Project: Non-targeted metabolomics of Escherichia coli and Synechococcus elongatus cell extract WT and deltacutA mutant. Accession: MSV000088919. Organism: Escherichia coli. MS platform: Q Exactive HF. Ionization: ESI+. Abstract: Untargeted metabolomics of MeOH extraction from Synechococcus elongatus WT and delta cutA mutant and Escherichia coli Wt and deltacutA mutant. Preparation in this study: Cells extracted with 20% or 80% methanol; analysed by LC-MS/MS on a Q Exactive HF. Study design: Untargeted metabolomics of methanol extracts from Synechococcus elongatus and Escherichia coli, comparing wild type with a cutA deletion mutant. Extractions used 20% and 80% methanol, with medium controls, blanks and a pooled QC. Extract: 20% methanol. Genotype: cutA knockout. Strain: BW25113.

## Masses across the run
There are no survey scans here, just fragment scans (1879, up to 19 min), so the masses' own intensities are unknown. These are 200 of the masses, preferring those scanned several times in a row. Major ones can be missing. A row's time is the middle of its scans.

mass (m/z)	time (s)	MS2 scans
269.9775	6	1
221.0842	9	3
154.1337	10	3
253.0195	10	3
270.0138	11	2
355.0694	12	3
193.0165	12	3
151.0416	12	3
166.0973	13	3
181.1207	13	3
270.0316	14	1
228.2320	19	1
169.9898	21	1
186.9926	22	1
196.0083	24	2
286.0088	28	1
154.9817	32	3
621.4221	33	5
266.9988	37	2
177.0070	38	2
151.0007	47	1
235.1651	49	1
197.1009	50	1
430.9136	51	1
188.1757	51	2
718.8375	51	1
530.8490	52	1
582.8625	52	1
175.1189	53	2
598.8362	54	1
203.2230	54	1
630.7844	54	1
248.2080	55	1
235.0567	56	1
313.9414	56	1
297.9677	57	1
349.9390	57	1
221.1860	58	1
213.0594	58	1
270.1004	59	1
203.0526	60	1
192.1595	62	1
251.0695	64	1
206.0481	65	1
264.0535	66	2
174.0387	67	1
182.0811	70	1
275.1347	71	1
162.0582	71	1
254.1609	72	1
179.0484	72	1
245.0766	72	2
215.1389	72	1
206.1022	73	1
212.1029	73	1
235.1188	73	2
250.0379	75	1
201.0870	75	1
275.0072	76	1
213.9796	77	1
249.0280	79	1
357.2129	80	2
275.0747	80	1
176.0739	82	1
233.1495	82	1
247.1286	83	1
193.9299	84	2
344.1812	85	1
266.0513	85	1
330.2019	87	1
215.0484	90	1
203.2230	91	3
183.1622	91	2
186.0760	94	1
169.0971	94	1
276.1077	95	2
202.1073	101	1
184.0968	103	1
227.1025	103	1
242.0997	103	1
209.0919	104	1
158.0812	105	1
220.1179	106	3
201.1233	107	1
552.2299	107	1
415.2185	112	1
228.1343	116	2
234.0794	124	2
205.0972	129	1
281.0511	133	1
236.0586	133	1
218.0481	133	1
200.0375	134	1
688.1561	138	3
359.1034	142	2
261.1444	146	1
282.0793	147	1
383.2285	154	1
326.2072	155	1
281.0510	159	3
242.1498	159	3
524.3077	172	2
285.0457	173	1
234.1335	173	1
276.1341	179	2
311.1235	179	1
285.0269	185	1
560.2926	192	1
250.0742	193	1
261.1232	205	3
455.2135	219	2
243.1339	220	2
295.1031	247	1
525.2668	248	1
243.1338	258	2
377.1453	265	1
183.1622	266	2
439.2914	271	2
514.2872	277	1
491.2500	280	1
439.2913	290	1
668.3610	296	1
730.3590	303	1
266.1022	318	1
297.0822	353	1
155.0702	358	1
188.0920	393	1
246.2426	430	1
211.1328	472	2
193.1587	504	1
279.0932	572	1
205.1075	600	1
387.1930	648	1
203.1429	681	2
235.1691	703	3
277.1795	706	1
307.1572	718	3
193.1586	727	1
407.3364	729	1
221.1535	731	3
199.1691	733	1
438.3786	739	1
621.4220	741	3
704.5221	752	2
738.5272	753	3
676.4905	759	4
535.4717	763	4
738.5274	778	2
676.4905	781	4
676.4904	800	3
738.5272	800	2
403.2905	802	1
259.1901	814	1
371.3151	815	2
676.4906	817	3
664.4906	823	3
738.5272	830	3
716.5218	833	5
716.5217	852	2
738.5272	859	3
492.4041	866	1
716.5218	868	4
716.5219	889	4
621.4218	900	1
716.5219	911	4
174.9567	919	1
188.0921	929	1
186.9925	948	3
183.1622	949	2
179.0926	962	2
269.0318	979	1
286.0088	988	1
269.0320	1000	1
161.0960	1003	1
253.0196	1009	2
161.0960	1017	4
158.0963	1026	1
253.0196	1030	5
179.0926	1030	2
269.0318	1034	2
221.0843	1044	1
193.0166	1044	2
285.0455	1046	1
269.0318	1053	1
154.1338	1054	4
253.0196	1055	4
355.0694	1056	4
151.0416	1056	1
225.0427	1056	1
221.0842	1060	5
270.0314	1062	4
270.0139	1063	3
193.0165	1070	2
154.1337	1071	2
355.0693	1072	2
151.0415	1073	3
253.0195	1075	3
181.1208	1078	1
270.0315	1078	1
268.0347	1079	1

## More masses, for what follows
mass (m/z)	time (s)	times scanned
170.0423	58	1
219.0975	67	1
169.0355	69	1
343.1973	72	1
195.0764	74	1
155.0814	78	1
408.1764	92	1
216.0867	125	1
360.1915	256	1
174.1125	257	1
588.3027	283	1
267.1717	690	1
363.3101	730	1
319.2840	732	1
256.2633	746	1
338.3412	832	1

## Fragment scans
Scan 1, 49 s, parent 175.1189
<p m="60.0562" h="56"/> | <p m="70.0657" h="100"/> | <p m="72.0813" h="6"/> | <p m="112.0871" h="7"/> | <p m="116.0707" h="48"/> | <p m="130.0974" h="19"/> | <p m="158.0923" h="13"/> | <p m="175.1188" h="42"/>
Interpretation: Arginine, C6H14N4O2, [M+H]+, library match (level 2). SMILES N=C(N)NCCCC(N)C(=O)O.
Peak formulas, by exact mass:
  m/z 175.1188 C6H15N4O2+ (precursor)
  m/z 158.0923 C6H12N3O2+ (NH3 lost)
  m/z 130.0974 C5H12N3O+ (CH3NO lost)
  m/z 116.0707 C5H10NO2+ (CH5N3 lost)
  m/z 112.0871 C5H10N3+ (CH5NO2 lost)
  m/z 72.0813 C4H10N+
  m/z 70.0657 C4H8N+

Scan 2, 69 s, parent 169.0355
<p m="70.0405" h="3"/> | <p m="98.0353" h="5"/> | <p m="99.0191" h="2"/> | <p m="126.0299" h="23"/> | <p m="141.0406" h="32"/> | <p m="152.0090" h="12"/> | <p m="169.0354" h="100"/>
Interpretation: Putatively Uric acid (C5H4N4O3, [M+H]+): O=c1[nH]c(=O)c2[nH]c(=O)[nH]c2[nH]1 Stereochemistry is not determined.
Peak formulas, by exact mass:
  m/z 169.0354 C5H5N4O3+ (precursor)
  m/z 141.0406 C4H5N4O2+ (CO lost)
  m/z 126.0299 C4H4N3O2+ (HNCO lost)
  m/z 98.0353 C3H4N3O+ (C2HNO2 lost)

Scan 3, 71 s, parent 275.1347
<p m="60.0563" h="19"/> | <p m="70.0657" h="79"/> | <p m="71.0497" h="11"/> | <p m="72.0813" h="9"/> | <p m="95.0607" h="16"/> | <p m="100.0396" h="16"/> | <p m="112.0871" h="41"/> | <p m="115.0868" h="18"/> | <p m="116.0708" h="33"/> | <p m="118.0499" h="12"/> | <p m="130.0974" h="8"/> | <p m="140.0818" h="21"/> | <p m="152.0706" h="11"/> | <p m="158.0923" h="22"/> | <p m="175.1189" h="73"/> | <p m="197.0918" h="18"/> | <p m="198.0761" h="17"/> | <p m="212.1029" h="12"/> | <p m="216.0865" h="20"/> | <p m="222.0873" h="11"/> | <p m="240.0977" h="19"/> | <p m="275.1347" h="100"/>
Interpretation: Tentatively 5-carbamimidamido-2-(3-carboxypropanoylamino)pentanoic acid, NC(N)=NCCCC(NC(=O)CCC(=O)O)C(=O)O or a related isomer (C10H18N4O5, [M+H]+).
Structure candidates for C10H18N4O5 [M+H]+, most likely first:
  5-carbamimidamido-2-(3-carboxypropanoylamino)pentanoic acid, NC(N)=NCCCC(NC(=O)CCC(=O)O)C(=O)O: 12%
  none of these: 88%
Peak formulas, by exact mass:
  m/z 275.1347 C10H19N4O5+ (precursor)
  m/z 240.0977 C10H14N3O4+ (H2O + NH3 lost)
  m/z 222.0873 C10H12N3O3+ (2 H2O + NH3 lost)
  m/z 216.0865 C9H14NO5+ (CH5N3 lost)
  m/z 212.1029 C9H14N3O3+ (CH5NO2 lost)
  m/z 198.0761 C9H12NO4+ (CH7N3O lost)
  m/z 197.0918 C9H13N2O3+ (CH6N2O2 lost)
  m/z 175.1189 C6H15N4O2+
  m/z 158.0923 C6H12N3O2+
  m/z 152.0706 C8H10NO2+
  m/z 140.0818 C6H10N3O+
  m/z 130.0974 C5H12N3O+
  m/z 118.0499 C4H8NO3+
  m/z 116.0708 C5H10NO2+
  m/z 115.0868 C5H11N2O+
  m/z 112.0871 C5H10N3+
  m/z 100.0396 C4H6NO2+
  m/z 95.0607 C5H7N2+
  m/z 72.0813 C4H10N+
  m/z 71.0497 C4H7O+
  m/z 70.0657 C4H8N+

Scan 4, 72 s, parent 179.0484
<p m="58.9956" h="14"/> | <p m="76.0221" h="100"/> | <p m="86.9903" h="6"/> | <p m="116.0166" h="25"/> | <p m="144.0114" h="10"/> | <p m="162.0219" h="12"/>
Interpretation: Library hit: Cys-gly; C5H10N2O3S; [M+H]+; NC(CS)C(O)=NCC(=O)O.
Peak formulas, by exact mass:
  m/z 162.0219 C5H8NO3S+ (NH3 lost)
  m/z 144.0114 C5H6NO2S+ (H2O + NH3 lost)
  m/z 116.0166 C4H6NOS+ (CH5NO2 lost)
  m/z 86.9903 C3H3OS+ (C2H8N2O2 lost)
  m/z 76.0221 C2H6NS+
  m/z 58.9956 C2H3S+

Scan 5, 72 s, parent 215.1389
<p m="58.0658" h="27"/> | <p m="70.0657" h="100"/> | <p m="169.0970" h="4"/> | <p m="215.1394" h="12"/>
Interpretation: Likely H-Pro-Val-OH, CC(C)C(NC(=O)C1CCCN1)C(=O)O or a close isomer (C10H18N2O3, [M+H]+). Likely class: Carboxylic acids and derivatives.
Peak formulas, by exact mass:
  m/z 215.1394 C10H19N2O3+ (precursor)
  m/z 169.0970 C8H13N2O2+ (C2H6O lost)
  m/z 70.0657 C4H8N+
  m/z 58.0658 C3H8N+

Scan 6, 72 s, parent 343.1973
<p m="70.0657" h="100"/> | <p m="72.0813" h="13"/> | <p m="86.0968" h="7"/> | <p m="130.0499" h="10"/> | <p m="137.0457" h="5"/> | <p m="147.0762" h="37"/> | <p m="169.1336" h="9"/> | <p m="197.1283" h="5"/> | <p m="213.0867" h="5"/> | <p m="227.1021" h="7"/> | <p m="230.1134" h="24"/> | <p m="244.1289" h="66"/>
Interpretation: Tentatively Val-Pro-Gln, CC(C)C(N)C(=O)N1CCCC1C(=O)NC(CCC(N)=O)C(=O)O or a related isomer (C15H26N4O5, [M+H]+).
Peak formulas, by exact mass:
  m/z 244.1289 C10H18N3O4+ (C5H9NO lost)
  m/z 230.1134 C9H16N3O4+
  m/z 227.1021 C10H15N2O4+
  m/z 213.0867 C9H13N2O4+
  m/z 197.1283 C10H17N2O2+
  m/z 169.1336 C9H17N2O+
  m/z 147.0762 C5H11N2O3+
  m/z 137.0457 C5H5N4O+
  m/z 130.0499 C5H8NO3+
  m/z 86.0968 C5H12N+
  m/z 72.0813 C4H10N+
  m/z 70.0657 C4H8N+

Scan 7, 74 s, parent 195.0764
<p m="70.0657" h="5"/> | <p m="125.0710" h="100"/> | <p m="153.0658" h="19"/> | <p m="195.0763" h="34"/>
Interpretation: Tentatively O=C(O)CC1NC(=O)C2CCCN2C1=O or a related isomer (C9H12N2O4, [M+H-H2O]+).
Peak formulas, by exact mass:
  m/z 195.0763 C9H11N2O3+ (precursor)
  m/z 153.0658 C7H9N2O2+ (C2H2O lost)
  m/z 125.0710 C6H9N2O+ (C3H2O2 lost)
  m/z 70.0657 C4H8N+

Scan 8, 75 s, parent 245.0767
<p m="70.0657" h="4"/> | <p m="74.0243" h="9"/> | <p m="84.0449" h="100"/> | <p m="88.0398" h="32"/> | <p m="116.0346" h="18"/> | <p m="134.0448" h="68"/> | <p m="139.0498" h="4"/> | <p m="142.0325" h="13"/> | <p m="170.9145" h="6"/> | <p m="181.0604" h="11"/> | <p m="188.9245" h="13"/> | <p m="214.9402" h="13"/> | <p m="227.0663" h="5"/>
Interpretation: Tentatively PyroGlu-Asp, O=C(O)CC(NC(=O)C1CCC(=O)N1)C(=O)O or a related isomer (C9H12N2O6, [M+H]+).
Peak formulas, by exact mass:
  m/z 227.0663 C9H11N2O5+ (H2O lost)
  m/z 181.0604 C8H9N2O3+ (CH2O2 + H2O lost)
  m/z 139.0498 C6H7N2O2+
  m/z 134.0448 C4H8NO4+
  m/z 116.0346 C4H6NO3+
  m/z 88.0398 C3H6NO2+
  m/z 84.0449 C4H6NO+
  m/z 74.0243 C2H4NO2+
  m/z 70.0657 C4H8N+

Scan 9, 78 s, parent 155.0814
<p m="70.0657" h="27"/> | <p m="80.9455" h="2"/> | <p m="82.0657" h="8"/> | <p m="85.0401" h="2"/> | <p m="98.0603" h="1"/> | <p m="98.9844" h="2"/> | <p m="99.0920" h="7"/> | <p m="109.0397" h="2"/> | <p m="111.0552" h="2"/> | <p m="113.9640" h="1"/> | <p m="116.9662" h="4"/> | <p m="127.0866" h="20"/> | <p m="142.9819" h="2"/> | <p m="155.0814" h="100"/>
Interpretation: Likely Cyclo-prolylglycine, O=C1NCC(=O)N2CCCC12 or a close isomer (C7H10N2O2, [M+H]+). Likely class: Carboxylic acids and derivatives.
Peak formulas, by exact mass:
  m/z 155.0814 C7H11N2O2+ (precursor)
  m/z 127.0866 C6H11N2O+ (CO lost)
  m/z 111.0552 C5H7N2O+ (C2H4O lost)
  m/z 109.0397 C5H5N2O+ (C2H6O lost)
  m/z 99.0920 C5H11N2+ (C2O2 lost)
  m/z 98.0603 C5H8NO+ (C2H3NO lost)
  m/z 85.0401 C3H5N2O+ (C4H6O lost)
  m/z 82.0657 C5H8N+ (C2H3NO2 lost)
  m/z 70.0657 C4H8N+ (C3H3NO2 lost)

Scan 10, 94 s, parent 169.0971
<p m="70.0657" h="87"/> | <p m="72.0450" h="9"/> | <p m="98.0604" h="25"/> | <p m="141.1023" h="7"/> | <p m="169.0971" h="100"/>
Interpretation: [M+H]+ of C8H12N2O2, probably Cyclo(-Ala-Pro), CC1N=C(O)C2CCCN2C1=O.
Structure candidates for C8H12N2O2 [M+H]+, most likely first:
  Cyclo(-Ala-Pro), CC1N=C(O)C2CCCN2C1=O: 71%
  none of these: 29%
Peak formulas, by exact mass:
  m/z 169.0971 C8H13N2O2+ (precursor)
  m/z 141.1023 C7H13N2O+ (CO lost)
  m/z 98.0604 C5H8NO+ (C3H5NO lost)
  m/z 72.0450 C3H6NO+ (C5H7NO lost)
  m/z 70.0657 C4H8N+ pyrrolinium (proline/pyrrolidine immonium)

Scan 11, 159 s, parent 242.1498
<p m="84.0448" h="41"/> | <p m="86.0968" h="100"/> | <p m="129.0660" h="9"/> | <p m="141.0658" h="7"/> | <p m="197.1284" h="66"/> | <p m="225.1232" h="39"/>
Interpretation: Tentatively CC(C)CC1NC(=O)C(CCC(N)=O)NC1=O or a related isomer (C11H19N3O3, [M+H]+).
Peak formulas, by exact mass:
  m/z 225.1232 C11H17N2O3+ (NH3 lost)
  m/z 197.1284 C10H17N2O2+ (CH3NO lost)
  m/z 141.0658 C6H9N2O2+
  m/z 129.0660 C5H9N2O2+
  m/z 86.0968 C5H12N+
  m/z 84.0448 C4H6NO+

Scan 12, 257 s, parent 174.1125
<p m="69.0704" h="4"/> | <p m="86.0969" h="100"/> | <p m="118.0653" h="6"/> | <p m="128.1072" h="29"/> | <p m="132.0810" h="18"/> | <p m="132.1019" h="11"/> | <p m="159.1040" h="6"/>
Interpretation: Tentatively N-acetyl-l-leucine, CC(=O)NC(CC(C)C)C(=O)O or a related isomer (C8H15NO3, [M+H]+).
Peak formulas, by exact mass:
  m/z 132.1019 C6H14NO2+ (C2H2O lost)
  m/z 128.1072 C7H14NO+ (CH2O2 lost)
  m/z 86.0969 C5H12N+ (C3H4O3 lost)
  m/z 69.0704 C5H9+

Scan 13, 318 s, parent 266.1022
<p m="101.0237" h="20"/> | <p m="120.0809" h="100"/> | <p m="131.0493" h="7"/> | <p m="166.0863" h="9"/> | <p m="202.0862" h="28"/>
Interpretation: [M+H]+ of C13H15NO5, probably N-succinyl-phenylalanine, O=C(O)CCC(=O)NC(Cc1ccccc1)C(=O)O. Likely class: Carboxylic acids and derivatives.
Structure candidates for C13H15NO5 [M+H]+, most likely first:
  N-succinyl-phenylalanine, O=C(O)CCC(=O)NC(Cc1ccccc1)C(=O)O: 73%
  none of these: 27%
Peak formulas, by exact mass:
  m/z 202.0862 C12H12NO2+ (CH2O2 + H2O lost)
  m/z 166.0863 C9H12NO2+
  m/z 131.0493 C9H7O+
  m/z 120.0809 C8H10N+ phenylalanine immonium
  m/z 101.0237 C4H5O3+

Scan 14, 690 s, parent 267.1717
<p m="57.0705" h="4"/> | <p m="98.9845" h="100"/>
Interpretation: Tentatively Tributyl phosphate, CCCCOP(=O)(OCCCC)OCCCC or a related isomer (C12H27O4P, [M+H]+).
Structure candidates for C12H27O4P [M+H]+, most likely first:
  Tributyl phosphate, CCCCOP(=O)(OCCCC)OCCCC: 46%
  Triisobutyl phosphate, CC(C)COP(=O)(OCC(C)C)OCC(C)C: 13%
  none of these: 41%
Peak formulas, by exact mass:
  m/z 98.9845 H4O4P+
  m/z 57.0705 C4H9+

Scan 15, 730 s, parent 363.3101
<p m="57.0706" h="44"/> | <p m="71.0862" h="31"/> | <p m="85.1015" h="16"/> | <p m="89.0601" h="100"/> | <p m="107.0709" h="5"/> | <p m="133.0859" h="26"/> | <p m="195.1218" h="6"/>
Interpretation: Likely 3,6,9,12-Tetraoxatetracosan-1-ol, CCCCCCCCCCCCOCCOCCOCCOCCO or a close isomer (C20H42O5, [M+H]+). Likely class: Organooxygen compounds.
Peak formulas, by exact mass:
  m/z 107.0709 C4H11O3+
  m/z 85.1015 C6H13+
  m/z 71.0862 C5H11+
  m/z 57.0706 C4H9+

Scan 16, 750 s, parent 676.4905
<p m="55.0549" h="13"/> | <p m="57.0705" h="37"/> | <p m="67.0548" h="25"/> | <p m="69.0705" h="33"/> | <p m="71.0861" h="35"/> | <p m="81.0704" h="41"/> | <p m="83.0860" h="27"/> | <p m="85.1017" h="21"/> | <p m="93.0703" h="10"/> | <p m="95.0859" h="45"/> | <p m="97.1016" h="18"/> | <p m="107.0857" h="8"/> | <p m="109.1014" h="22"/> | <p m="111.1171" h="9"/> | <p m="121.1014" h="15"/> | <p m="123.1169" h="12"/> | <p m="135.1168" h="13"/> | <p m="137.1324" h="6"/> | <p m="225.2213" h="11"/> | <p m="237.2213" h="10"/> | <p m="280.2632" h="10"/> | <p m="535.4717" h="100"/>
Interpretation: Fragments are those of a phosphatidylethanolamine. Mass fits PE 31:1, C36H70NO8P, as [M+H]+. Only the total of carbons and double bonds is known.
Peak formulas, by exact mass:
  m/z 535.4717 C34H63O4+
  m/z 280.2632 C18H34NO+
  m/z 237.2213 C16H29O+
  m/z 225.2213 C15H29O+
  m/z 137.1324 C10H17+
  m/z 135.1168 C10H15+
  m/z 123.1169 C9H15+
  m/z 121.1014 C9H13+
  m/z 111.1171 C8H15+
  m/z 109.1014 C8H13+
  m/z 107.0857 C8H11+
  m/z 97.1016 C7H13+
  m/z 95.0859 C7H11+
  m/z 93.0703 C7H9+
  m/z 85.1017 C6H13+
  m/z 83.0860 C6H11+
  m/z 81.0704 C6H9+
  m/z 71.0861 C5H11+
  m/z 69.0705 C5H9+
  m/z 67.0548 C5H7+
  m/z 57.0705 C4H9+
  m/z 55.0549 C4H7+

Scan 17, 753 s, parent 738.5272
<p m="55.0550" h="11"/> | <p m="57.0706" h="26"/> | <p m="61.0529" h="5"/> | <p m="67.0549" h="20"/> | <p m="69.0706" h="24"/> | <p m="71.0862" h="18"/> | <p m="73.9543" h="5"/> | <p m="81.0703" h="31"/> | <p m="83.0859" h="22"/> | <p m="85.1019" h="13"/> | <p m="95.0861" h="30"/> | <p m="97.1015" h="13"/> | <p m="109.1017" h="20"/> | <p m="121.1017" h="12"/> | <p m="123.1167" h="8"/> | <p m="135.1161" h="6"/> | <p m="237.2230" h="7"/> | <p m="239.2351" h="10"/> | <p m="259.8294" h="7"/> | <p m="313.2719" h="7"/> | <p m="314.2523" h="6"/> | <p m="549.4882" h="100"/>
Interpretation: Level 3: PG 32:1 | C38H73O10P | [M+NH4]+.
Peak formulas, by exact mass:
  m/z 549.4882 C35H65O4+
  m/z 135.1161 C10H15+
  m/z 123.1167 C9H15+
  m/z 121.1017 C9H13+
  m/z 109.1017 C8H13+
  m/z 97.1015 C7H13+
  m/z 95.0861 C7H11+
  m/z 85.1019 C6H13+
  m/z 83.0859 C6H11+
  m/z 81.0703 C6H9+
  m/z 71.0862 C5H11+
  m/z 69.0706 C5H9+
  m/z 67.0549 C5H7+
  m/z 57.0706 C4H9+
  m/z 55.0550 C4H7+

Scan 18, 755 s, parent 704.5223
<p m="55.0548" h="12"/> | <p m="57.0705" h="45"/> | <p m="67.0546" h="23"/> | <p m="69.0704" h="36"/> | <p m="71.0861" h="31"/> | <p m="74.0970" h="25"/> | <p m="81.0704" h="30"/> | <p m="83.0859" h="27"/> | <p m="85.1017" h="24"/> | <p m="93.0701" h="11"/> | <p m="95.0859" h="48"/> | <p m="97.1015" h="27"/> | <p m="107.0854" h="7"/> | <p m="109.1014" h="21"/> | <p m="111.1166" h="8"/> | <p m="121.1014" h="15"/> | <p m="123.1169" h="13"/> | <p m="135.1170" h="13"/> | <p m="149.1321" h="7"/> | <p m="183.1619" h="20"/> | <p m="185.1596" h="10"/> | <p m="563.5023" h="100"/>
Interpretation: [M+H]+ of PE 33:1, C38H74NO8P (rule-based lipid annotation).
Peak formulas, by exact mass:
  m/z 563.5023 C36H67O4+
  m/z 149.1321 C11H17+
  m/z 135.1170 C10H15+
  m/z 123.1169 C9H15+
  m/z 121.1014 C9H13+
  m/z 111.1166 C8H15+
  m/z 109.1014 C8H13+
  m/z 107.0854 C8H11+
  m/z 97.1015 C7H13+
  m/z 95.0859 C7H11+
  m/z 93.0701 C7H9+
  m/z 85.1017 C6H13+
  m/z 83.0859 C6H11+
  m/z 81.0704 C6H9+
  m/z 74.0970 C4H12N+
  m/z 71.0861 C5H11+
  m/z 69.0704 C5H9+
  m/z 67.0546 C5H7+
  m/z 57.0705 C4H9+
  m/z 55.0548 C4H7+

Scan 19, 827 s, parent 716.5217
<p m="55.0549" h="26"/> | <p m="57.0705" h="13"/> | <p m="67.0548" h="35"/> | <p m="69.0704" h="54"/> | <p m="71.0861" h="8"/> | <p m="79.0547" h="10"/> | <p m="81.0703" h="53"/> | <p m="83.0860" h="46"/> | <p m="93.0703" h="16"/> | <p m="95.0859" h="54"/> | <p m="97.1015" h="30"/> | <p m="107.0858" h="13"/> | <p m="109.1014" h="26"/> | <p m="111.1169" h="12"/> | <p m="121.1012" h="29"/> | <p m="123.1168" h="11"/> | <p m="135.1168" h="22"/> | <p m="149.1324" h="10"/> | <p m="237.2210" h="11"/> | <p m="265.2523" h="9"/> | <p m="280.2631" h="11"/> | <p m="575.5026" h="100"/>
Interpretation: Lipid: PE 34:2 (C39H74NO8P, [M+H]+).
Peak formulas, by exact mass:
  m/z 575.5026 C37H67O4+
  m/z 280.2631 C18H34NO+
  m/z 265.2523 C18H33O+
  m/z 237.2210 C16H29O+
  m/z 149.1324 C11H17+
  m/z 135.1168 C10H15+
  m/z 123.1168 C9H15+
  m/z 121.1012 C9H13+
  m/z 111.1169 C8H15+
  m/z 109.1014 C8H13+
  m/z 107.0858 C8H11+
  m/z 97.1015 C7H13+
  m/z 95.0859 C7H11+
  m/z 93.0703 C7H9+
  m/z 83.0860 C6H11+
  m/z 81.0703 C6H9+
  m/z 79.0547 C6H7+
  m/z 71.0861 C5H11+
  m/z 69.0704 C5H9+
  m/z 67.0548 C5H7+
  m/z 57.0705 C4H9+
  m/z 55.0549 C4H7+

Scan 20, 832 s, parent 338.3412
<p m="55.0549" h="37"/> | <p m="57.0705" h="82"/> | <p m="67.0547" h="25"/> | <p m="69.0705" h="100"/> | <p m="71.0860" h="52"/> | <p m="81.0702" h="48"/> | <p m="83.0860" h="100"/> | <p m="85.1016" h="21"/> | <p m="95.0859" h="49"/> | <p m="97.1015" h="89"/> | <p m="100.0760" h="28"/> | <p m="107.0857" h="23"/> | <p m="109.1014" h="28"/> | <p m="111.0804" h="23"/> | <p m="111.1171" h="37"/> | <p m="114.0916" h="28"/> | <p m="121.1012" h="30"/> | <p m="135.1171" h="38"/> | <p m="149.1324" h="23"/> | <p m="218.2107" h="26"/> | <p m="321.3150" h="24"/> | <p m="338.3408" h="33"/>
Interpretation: Probably FA 22:1 amide, C22H43NO, as [M+H]+.
Peak formulas, by exact mass:
  m/z 338.3408 C22H44NO+ (precursor)
  m/z 321.3150 C22H41O+ (NH3 lost)
  m/z 149.1324 C11H17+
  m/z 135.1171 C10H15+
  m/z 121.1012 C9H13+
  m/z 114.0916 C6H12NO+
  m/z 111.1171 C8H15+
  m/z 111.0804 C7H11O+
  m/z 109.1014 C8H13+
  m/z 107.0857 C8H11+
  m/z 100.0760 C5H10NO+
  m/z 97.1015 C7H13+
  m/z 95.0859 C7H11+
  m/z 85.1016 C6H13+
  m/z 83.0860 C6H11+
  m/z 81.0702 C6H9+
  m/z 71.0860 C5H11+
  m/z 69.0705 C5H9+
  m/z 67.0547 C5H7+
  m/z 57.0705 C4H9+
  m/z 55.0549 C4H7+

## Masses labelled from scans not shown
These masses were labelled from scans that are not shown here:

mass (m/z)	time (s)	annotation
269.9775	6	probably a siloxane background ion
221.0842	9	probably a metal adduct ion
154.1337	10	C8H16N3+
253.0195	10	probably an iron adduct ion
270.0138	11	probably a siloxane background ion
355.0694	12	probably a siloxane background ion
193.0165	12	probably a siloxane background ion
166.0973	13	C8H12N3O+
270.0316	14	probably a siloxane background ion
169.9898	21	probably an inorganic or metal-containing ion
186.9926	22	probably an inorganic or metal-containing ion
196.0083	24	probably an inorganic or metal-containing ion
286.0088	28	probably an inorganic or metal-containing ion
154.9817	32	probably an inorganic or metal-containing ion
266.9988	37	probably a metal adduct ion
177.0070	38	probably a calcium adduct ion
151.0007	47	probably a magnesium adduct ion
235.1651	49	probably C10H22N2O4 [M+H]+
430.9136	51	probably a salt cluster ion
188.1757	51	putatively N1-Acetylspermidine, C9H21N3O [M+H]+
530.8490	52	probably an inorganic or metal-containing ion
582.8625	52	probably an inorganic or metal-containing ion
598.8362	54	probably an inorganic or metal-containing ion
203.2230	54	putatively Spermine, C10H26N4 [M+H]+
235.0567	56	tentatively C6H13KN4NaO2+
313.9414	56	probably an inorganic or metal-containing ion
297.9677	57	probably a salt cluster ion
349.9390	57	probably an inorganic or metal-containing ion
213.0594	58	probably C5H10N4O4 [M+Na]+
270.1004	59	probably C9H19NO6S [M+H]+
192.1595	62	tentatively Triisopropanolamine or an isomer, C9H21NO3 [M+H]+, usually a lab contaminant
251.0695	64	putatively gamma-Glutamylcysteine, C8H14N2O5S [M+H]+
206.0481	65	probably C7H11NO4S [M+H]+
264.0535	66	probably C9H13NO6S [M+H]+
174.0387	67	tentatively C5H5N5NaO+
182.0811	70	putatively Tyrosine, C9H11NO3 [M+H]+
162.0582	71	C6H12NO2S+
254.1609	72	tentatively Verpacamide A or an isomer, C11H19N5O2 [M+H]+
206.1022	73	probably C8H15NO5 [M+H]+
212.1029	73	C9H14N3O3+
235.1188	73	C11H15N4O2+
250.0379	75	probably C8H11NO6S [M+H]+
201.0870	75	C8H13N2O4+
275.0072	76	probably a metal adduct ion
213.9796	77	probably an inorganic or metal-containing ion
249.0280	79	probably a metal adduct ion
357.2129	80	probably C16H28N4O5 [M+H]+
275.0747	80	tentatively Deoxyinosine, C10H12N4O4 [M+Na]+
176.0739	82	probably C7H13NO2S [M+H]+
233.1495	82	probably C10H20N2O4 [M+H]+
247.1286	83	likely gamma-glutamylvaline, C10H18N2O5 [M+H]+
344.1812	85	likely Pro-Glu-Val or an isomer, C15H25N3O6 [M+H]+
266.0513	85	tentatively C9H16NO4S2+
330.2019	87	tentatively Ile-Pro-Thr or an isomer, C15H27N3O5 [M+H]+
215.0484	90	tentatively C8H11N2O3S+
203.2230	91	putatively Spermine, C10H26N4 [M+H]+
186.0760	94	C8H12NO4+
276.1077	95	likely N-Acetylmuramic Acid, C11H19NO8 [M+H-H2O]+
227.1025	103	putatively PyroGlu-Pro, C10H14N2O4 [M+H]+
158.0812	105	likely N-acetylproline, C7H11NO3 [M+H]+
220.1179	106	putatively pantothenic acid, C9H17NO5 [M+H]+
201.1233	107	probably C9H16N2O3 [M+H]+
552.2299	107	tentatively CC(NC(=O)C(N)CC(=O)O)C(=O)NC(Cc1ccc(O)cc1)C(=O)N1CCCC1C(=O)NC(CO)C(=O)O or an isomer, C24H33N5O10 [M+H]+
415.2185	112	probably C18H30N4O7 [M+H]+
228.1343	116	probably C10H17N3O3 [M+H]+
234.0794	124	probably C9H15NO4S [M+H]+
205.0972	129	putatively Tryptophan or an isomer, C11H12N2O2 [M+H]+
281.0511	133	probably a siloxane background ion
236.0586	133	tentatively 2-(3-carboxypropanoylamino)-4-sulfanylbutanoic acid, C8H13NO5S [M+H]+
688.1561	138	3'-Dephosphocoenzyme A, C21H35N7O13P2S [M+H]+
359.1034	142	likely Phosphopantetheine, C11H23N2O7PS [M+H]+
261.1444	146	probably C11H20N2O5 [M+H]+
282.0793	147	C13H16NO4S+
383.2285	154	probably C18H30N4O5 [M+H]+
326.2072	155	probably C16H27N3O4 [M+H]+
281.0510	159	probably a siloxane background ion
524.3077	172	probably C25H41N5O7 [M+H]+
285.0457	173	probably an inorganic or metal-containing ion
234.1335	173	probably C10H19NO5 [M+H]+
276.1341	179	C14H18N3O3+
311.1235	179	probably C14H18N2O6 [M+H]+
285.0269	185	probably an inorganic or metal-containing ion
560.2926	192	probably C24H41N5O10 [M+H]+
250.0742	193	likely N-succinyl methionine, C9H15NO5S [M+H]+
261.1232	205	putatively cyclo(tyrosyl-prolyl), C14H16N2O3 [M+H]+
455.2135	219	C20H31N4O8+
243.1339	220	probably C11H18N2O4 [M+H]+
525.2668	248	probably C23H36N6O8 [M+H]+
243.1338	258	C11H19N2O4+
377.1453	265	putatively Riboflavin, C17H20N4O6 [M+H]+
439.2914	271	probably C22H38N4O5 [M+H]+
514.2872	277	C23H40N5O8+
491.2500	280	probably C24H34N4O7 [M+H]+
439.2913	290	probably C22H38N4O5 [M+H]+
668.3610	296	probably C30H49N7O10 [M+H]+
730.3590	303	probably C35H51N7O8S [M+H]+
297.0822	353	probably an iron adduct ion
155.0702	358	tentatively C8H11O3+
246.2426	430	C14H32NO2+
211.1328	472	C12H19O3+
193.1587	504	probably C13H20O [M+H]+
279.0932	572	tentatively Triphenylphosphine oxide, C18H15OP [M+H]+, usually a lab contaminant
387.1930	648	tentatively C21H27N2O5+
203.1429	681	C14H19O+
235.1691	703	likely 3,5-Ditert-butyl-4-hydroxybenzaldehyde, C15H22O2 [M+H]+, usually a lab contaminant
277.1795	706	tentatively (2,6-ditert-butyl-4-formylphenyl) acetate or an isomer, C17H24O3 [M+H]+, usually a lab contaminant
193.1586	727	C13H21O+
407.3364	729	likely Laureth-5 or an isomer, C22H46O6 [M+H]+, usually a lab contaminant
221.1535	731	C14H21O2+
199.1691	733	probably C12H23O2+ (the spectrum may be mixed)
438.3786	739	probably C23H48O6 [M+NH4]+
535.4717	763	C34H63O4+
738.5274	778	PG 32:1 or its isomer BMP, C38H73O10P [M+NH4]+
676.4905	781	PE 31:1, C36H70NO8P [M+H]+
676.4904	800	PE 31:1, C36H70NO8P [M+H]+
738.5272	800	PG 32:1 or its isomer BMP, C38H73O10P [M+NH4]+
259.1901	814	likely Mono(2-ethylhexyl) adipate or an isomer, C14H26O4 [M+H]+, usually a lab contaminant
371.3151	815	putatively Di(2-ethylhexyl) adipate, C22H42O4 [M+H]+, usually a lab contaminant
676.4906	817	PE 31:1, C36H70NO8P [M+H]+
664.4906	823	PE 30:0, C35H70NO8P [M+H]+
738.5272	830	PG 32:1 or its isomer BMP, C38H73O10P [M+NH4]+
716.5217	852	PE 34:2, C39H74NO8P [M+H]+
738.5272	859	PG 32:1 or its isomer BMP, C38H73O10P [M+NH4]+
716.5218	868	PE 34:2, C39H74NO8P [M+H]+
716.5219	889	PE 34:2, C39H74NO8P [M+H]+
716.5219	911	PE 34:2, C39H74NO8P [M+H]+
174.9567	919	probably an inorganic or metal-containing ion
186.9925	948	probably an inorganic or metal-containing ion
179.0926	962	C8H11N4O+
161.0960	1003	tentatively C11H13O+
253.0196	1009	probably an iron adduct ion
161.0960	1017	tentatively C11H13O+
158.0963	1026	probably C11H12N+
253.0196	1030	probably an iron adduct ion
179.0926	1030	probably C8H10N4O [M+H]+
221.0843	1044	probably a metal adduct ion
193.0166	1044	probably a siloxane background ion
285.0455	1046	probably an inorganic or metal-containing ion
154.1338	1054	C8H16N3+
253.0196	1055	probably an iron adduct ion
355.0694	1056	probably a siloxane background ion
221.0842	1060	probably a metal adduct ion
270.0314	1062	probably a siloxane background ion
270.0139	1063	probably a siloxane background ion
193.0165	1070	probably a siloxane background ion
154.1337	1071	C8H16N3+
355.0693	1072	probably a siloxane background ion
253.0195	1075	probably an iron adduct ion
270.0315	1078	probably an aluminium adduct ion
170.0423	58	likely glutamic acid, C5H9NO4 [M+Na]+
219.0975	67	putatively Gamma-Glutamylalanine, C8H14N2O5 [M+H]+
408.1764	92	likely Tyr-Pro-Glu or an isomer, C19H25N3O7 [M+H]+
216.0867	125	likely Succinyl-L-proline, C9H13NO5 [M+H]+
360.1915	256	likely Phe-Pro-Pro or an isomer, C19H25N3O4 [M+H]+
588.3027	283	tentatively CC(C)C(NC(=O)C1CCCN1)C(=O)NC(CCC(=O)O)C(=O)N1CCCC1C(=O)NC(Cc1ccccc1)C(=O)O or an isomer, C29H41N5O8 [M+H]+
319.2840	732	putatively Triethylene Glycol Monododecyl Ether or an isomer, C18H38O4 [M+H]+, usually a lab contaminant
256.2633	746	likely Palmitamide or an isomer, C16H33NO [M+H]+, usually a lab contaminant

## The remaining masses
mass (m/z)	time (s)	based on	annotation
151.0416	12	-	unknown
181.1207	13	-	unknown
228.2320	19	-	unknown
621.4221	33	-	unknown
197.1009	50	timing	probably [M+Na]+ of the molecule that gives 175.1189 (putatively Arginine)
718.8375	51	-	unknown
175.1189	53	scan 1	putatively Arginine, C6H14N4O2 [M+H]+
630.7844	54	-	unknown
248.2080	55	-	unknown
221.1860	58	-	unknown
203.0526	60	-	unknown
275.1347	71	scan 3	tentatively 5-carbamimidamido-2-(3-carboxypropanoylamino)pentanoic acid or an isomer, C10H18N4O5 [M+H]+
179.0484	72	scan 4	putatively Cys-gly, C5H10N2O3S [M+H]+
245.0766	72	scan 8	tentatively PyroGlu-Asp or an isomer, C9H12N2O6 [M+H]+
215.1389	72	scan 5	likely H-Pro-Val-OH or an isomer, C10H18N2O3 [M+H]+
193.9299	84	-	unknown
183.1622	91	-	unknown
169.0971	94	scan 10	likely Cyclo(-Ala-Pro), C8H12N2O2 [M+H]+
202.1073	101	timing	probably [M+H-H2O]+ of the molecule that gives 220.1179 (putatively pantothenic acid)
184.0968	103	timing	probably [M+H-2H2O]+ of the molecule that gives 220.1179 (putatively pantothenic acid)
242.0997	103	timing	probably [M+Na]+ of the molecule that gives 220.1179 (putatively pantothenic acid)
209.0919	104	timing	probably [M+H-H2O]+ of the molecule that gives 227.1025 (putatively PyroGlu-Pro)
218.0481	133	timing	probably [M+H-H2O]+ of the molecule that gives 236.0586 (C8H13NO5S)
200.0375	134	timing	probably [M+H-2H2O]+ of the molecule that gives 236.0586 (C8H13NO5S)
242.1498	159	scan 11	tentatively CC(C)CC1NC(=O)C(CCC(N)=O)NC1=O or an isomer, C11H19N3O3 [M+H]+
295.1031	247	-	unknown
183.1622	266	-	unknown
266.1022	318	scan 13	likely N-succinyl-phenylalanine, C13H15NO5 [M+H]+
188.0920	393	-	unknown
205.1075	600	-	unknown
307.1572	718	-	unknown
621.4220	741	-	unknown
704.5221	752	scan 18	PE 33:1, C38H74NO8P [M+H]+
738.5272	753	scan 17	PG 32:1 or its isomer BMP, C38H73O10P [M+NH4]+
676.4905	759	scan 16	PE 31:1, C36H70NO8P [M+H]+
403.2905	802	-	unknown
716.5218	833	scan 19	PE 34:2, C39H74NO8P [M+H]+
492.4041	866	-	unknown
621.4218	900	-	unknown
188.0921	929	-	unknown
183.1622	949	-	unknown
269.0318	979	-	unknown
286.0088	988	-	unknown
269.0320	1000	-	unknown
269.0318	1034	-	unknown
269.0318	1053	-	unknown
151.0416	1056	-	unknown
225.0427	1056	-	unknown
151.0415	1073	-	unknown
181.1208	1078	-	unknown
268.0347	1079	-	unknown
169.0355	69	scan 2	putatively Uric acid, C5H4N4O3 [M+H]+
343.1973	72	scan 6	tentatively Val-Pro-Gln or an isomer, C15H26N4O5 [M+H]+
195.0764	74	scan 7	tentatively O=C(O)CC1NC(=O)C2CCCN2C1=O or an isomer, C9H12N2O4 [M+H-H2O]+
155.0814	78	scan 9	likely Cyclo-prolylglycine or an isomer, C7H10N2O2 [M+H]+
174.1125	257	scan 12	tentatively N-acetyl-l-leucine or an isomer, C8H15NO3 [M+H]+
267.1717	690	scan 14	tentatively Tributyl phosphate or an isomer, C12H27O4P [M+H]+, usually a lab contaminant
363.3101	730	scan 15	likely 3,6,9,12-Tetraoxatetracosan-1-ol or an isomer, C20H42O5 [M+H]+, usually a lab contaminant
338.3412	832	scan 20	likely FA 22:1 amide, C22H43NO [M+H]+, usually a lab contaminant

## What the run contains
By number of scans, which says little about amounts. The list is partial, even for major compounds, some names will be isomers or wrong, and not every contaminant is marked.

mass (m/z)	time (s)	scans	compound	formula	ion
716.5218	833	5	PE 34:2	C39H74NO8P	[M+H]+
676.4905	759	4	PE 31:1	C36H70NO8P	[M+H]+
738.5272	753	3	PG 32:1 or its isomer BMP	C38H73O10P	[M+NH4]+
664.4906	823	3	PE 30:0	C35H70NO8P	[M+H]+
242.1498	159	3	tentatively CC(C)CC1NC(=O)C(CCC(N)=O)NC1=O or an isomer	C11H19N3O3	[M+H]+
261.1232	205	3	putatively cyclo(tyrosyl-prolyl)	C14H16N2O3	[M+H]+
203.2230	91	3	putatively Spermine	C10H26N4	[M+H]+
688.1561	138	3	3'-Dephosphocoenzyme A	C21H35N7O13P2S	[M+H]+
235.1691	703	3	likely 3,5-Ditert-butyl-4-hydroxybenzaldehyde, usually a lab contaminant	C15H22O2	[M+H]+
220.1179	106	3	putatively pantothenic acid	C9H17NO5	[M+H]+
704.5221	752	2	PE 33:1	C38H74NO8P	[M+H]+
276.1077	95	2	likely N-Acetylmuramic Acid	C11H19NO8	[M+H-H2O]+
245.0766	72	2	tentatively PyroGlu-Asp or an isomer	C9H12N2O6	[M+H]+
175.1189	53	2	putatively Arginine	C6H14N4O2	[M+H]+
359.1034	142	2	likely Phosphopantetheine	C11H23N2O7PS	[M+H]+
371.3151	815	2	putatively Di(2-ethylhexyl) adipate, usually a lab contaminant	C22H42O4	[M+H]+
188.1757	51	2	putatively N1-Acetylspermidine	C9H21N3O	[M+H]+
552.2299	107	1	tentatively CC(NC(=O)C(N)CC(=O)O)C(=O)NC(Cc1ccc(O)cc1)C(=O)N1CCCC1C(=O)NC(CO)C(=O)O or an isomer	C24H33N5O10	[M+H]+
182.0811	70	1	putatively Tyrosine	C9H11NO3	[M+H]+
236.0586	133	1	tentatively 2-(3-carboxypropanoylamino)-4-sulfanylbutanoic acid	C8H13NO5S	[M+H]+
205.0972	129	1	putatively Tryptophan or an isomer	C11H12N2O2	[M+H]+
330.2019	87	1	tentatively Ile-Pro-Thr or an isomer	C15H27N3O5	[M+H]+
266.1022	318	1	likely N-succinyl-phenylalanine	C13H15NO5	[M+H]+
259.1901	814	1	likely Mono(2-ethylhexyl) adipate or an isomer, usually a lab contaminant	C14H26O4	[M+H]+
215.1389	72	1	likely H-Pro-Val-OH or an isomer	C10H18N2O3	[M+H]+
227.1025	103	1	putatively PyroGlu-Pro	C10H14N2O4	[M+H]+
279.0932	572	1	tentatively Triphenylphosphine oxide, usually a lab contaminant	C18H15OP	[M+H]+
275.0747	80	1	tentatively Deoxyinosine	C10H12N4O4	[M+Na]+
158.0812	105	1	likely N-acetylproline	C7H11NO3	[M+H]+
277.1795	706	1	tentatively (2,6-ditert-butyl-4-formylphenyl) acetate or an isomer, usually a lab contaminant	C17H24O3	[M+H]+
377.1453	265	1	putatively Riboflavin	C17H20N4O6	[M+H]+
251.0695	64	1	putatively gamma-Glutamylcysteine	C8H14N2O5S	[M+H]+
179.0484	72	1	putatively Cys-gly	C5H10N2O3S	[M+H]+
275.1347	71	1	tentatively 5-carbamimidamido-2-(3-carboxypropanoylamino)pentanoic acid or an isomer	C10H18N4O5	[M+H]+
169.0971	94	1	likely Cyclo(-Ala-Pro)	C8H12N2O2	[M+H]+
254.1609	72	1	tentatively Verpacamide A or an isomer	C11H19N5O2	[M+H]+
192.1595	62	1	tentatively Triisopropanolamine or an isomer, usually a lab contaminant	C9H21NO3	[M+H]+
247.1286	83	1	likely gamma-glutamylvaline	C10H18N2O5	[M+H]+
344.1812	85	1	likely Pro-Glu-Val or an isomer	C15H25N3O6	[M+H]+
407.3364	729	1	likely Laureth-5 or an isomer, usually a lab contaminant	C22H46O6	[M+H]+
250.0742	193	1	likely N-succinyl methionine	C9H15NO5S	[M+H]+
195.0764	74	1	tentatively O=C(O)CC1NC(=O)C2CCCN2C1=O or an isomer	C9H12N2O4	[M+H-H2O]+
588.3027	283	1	tentatively CC(C)C(NC(=O)C1CCCN1)C(=O)NC(CCC(=O)O)C(=O)N1CCCC1C(=O)NC(Cc1ccccc1)C(=O)O or an isomer	C29H41N5O8	[M+H]+
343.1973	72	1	tentatively Val-Pro-Gln or an isomer	C15H26N4O5	[M+H]+
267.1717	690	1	tentatively Tributyl phosphate or an isomer, usually a lab contaminant	C12H27O4P	[M+H]+
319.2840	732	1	putatively Triethylene Glycol Monododecyl Ether or an isomer, usually a lab contaminant	C18H38O4	[M+H]+
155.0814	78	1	likely Cyclo-prolylglycine or an isomer	C7H10N2O2	[M+H]+
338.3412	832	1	likely FA 22:1 amide, usually a lab contaminant	C22H43NO	[M+H]+
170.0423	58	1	likely glutamic acid	C5H9NO4	[M+Na]+
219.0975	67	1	putatively Gamma-Glutamylalanine	C8H14N2O5	[M+H]+
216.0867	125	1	likely Succinyl-L-proline	C9H13NO5	[M+H]+
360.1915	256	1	likely Phe-Pro-Pro or an isomer	C19H25N3O4	[M+H]+
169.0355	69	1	putatively Uric acid	C5H4N4O3	[M+H]+
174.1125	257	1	tentatively N-acetyl-l-leucine or an isomer	C8H15NO3	[M+H]+
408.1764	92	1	likely Tyr-Pro-Glu or an isomer	C19H25N3O7	[M+H]+
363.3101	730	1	likely 3,6,9,12-Tetraoxatetracosan-1-ol or an isomer, usually a lab contaminant	C20H42O5	[M+H]+
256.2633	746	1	likely Palmitamide or an isomer, usually a lab contaminant	C16H33NO	[M+H]+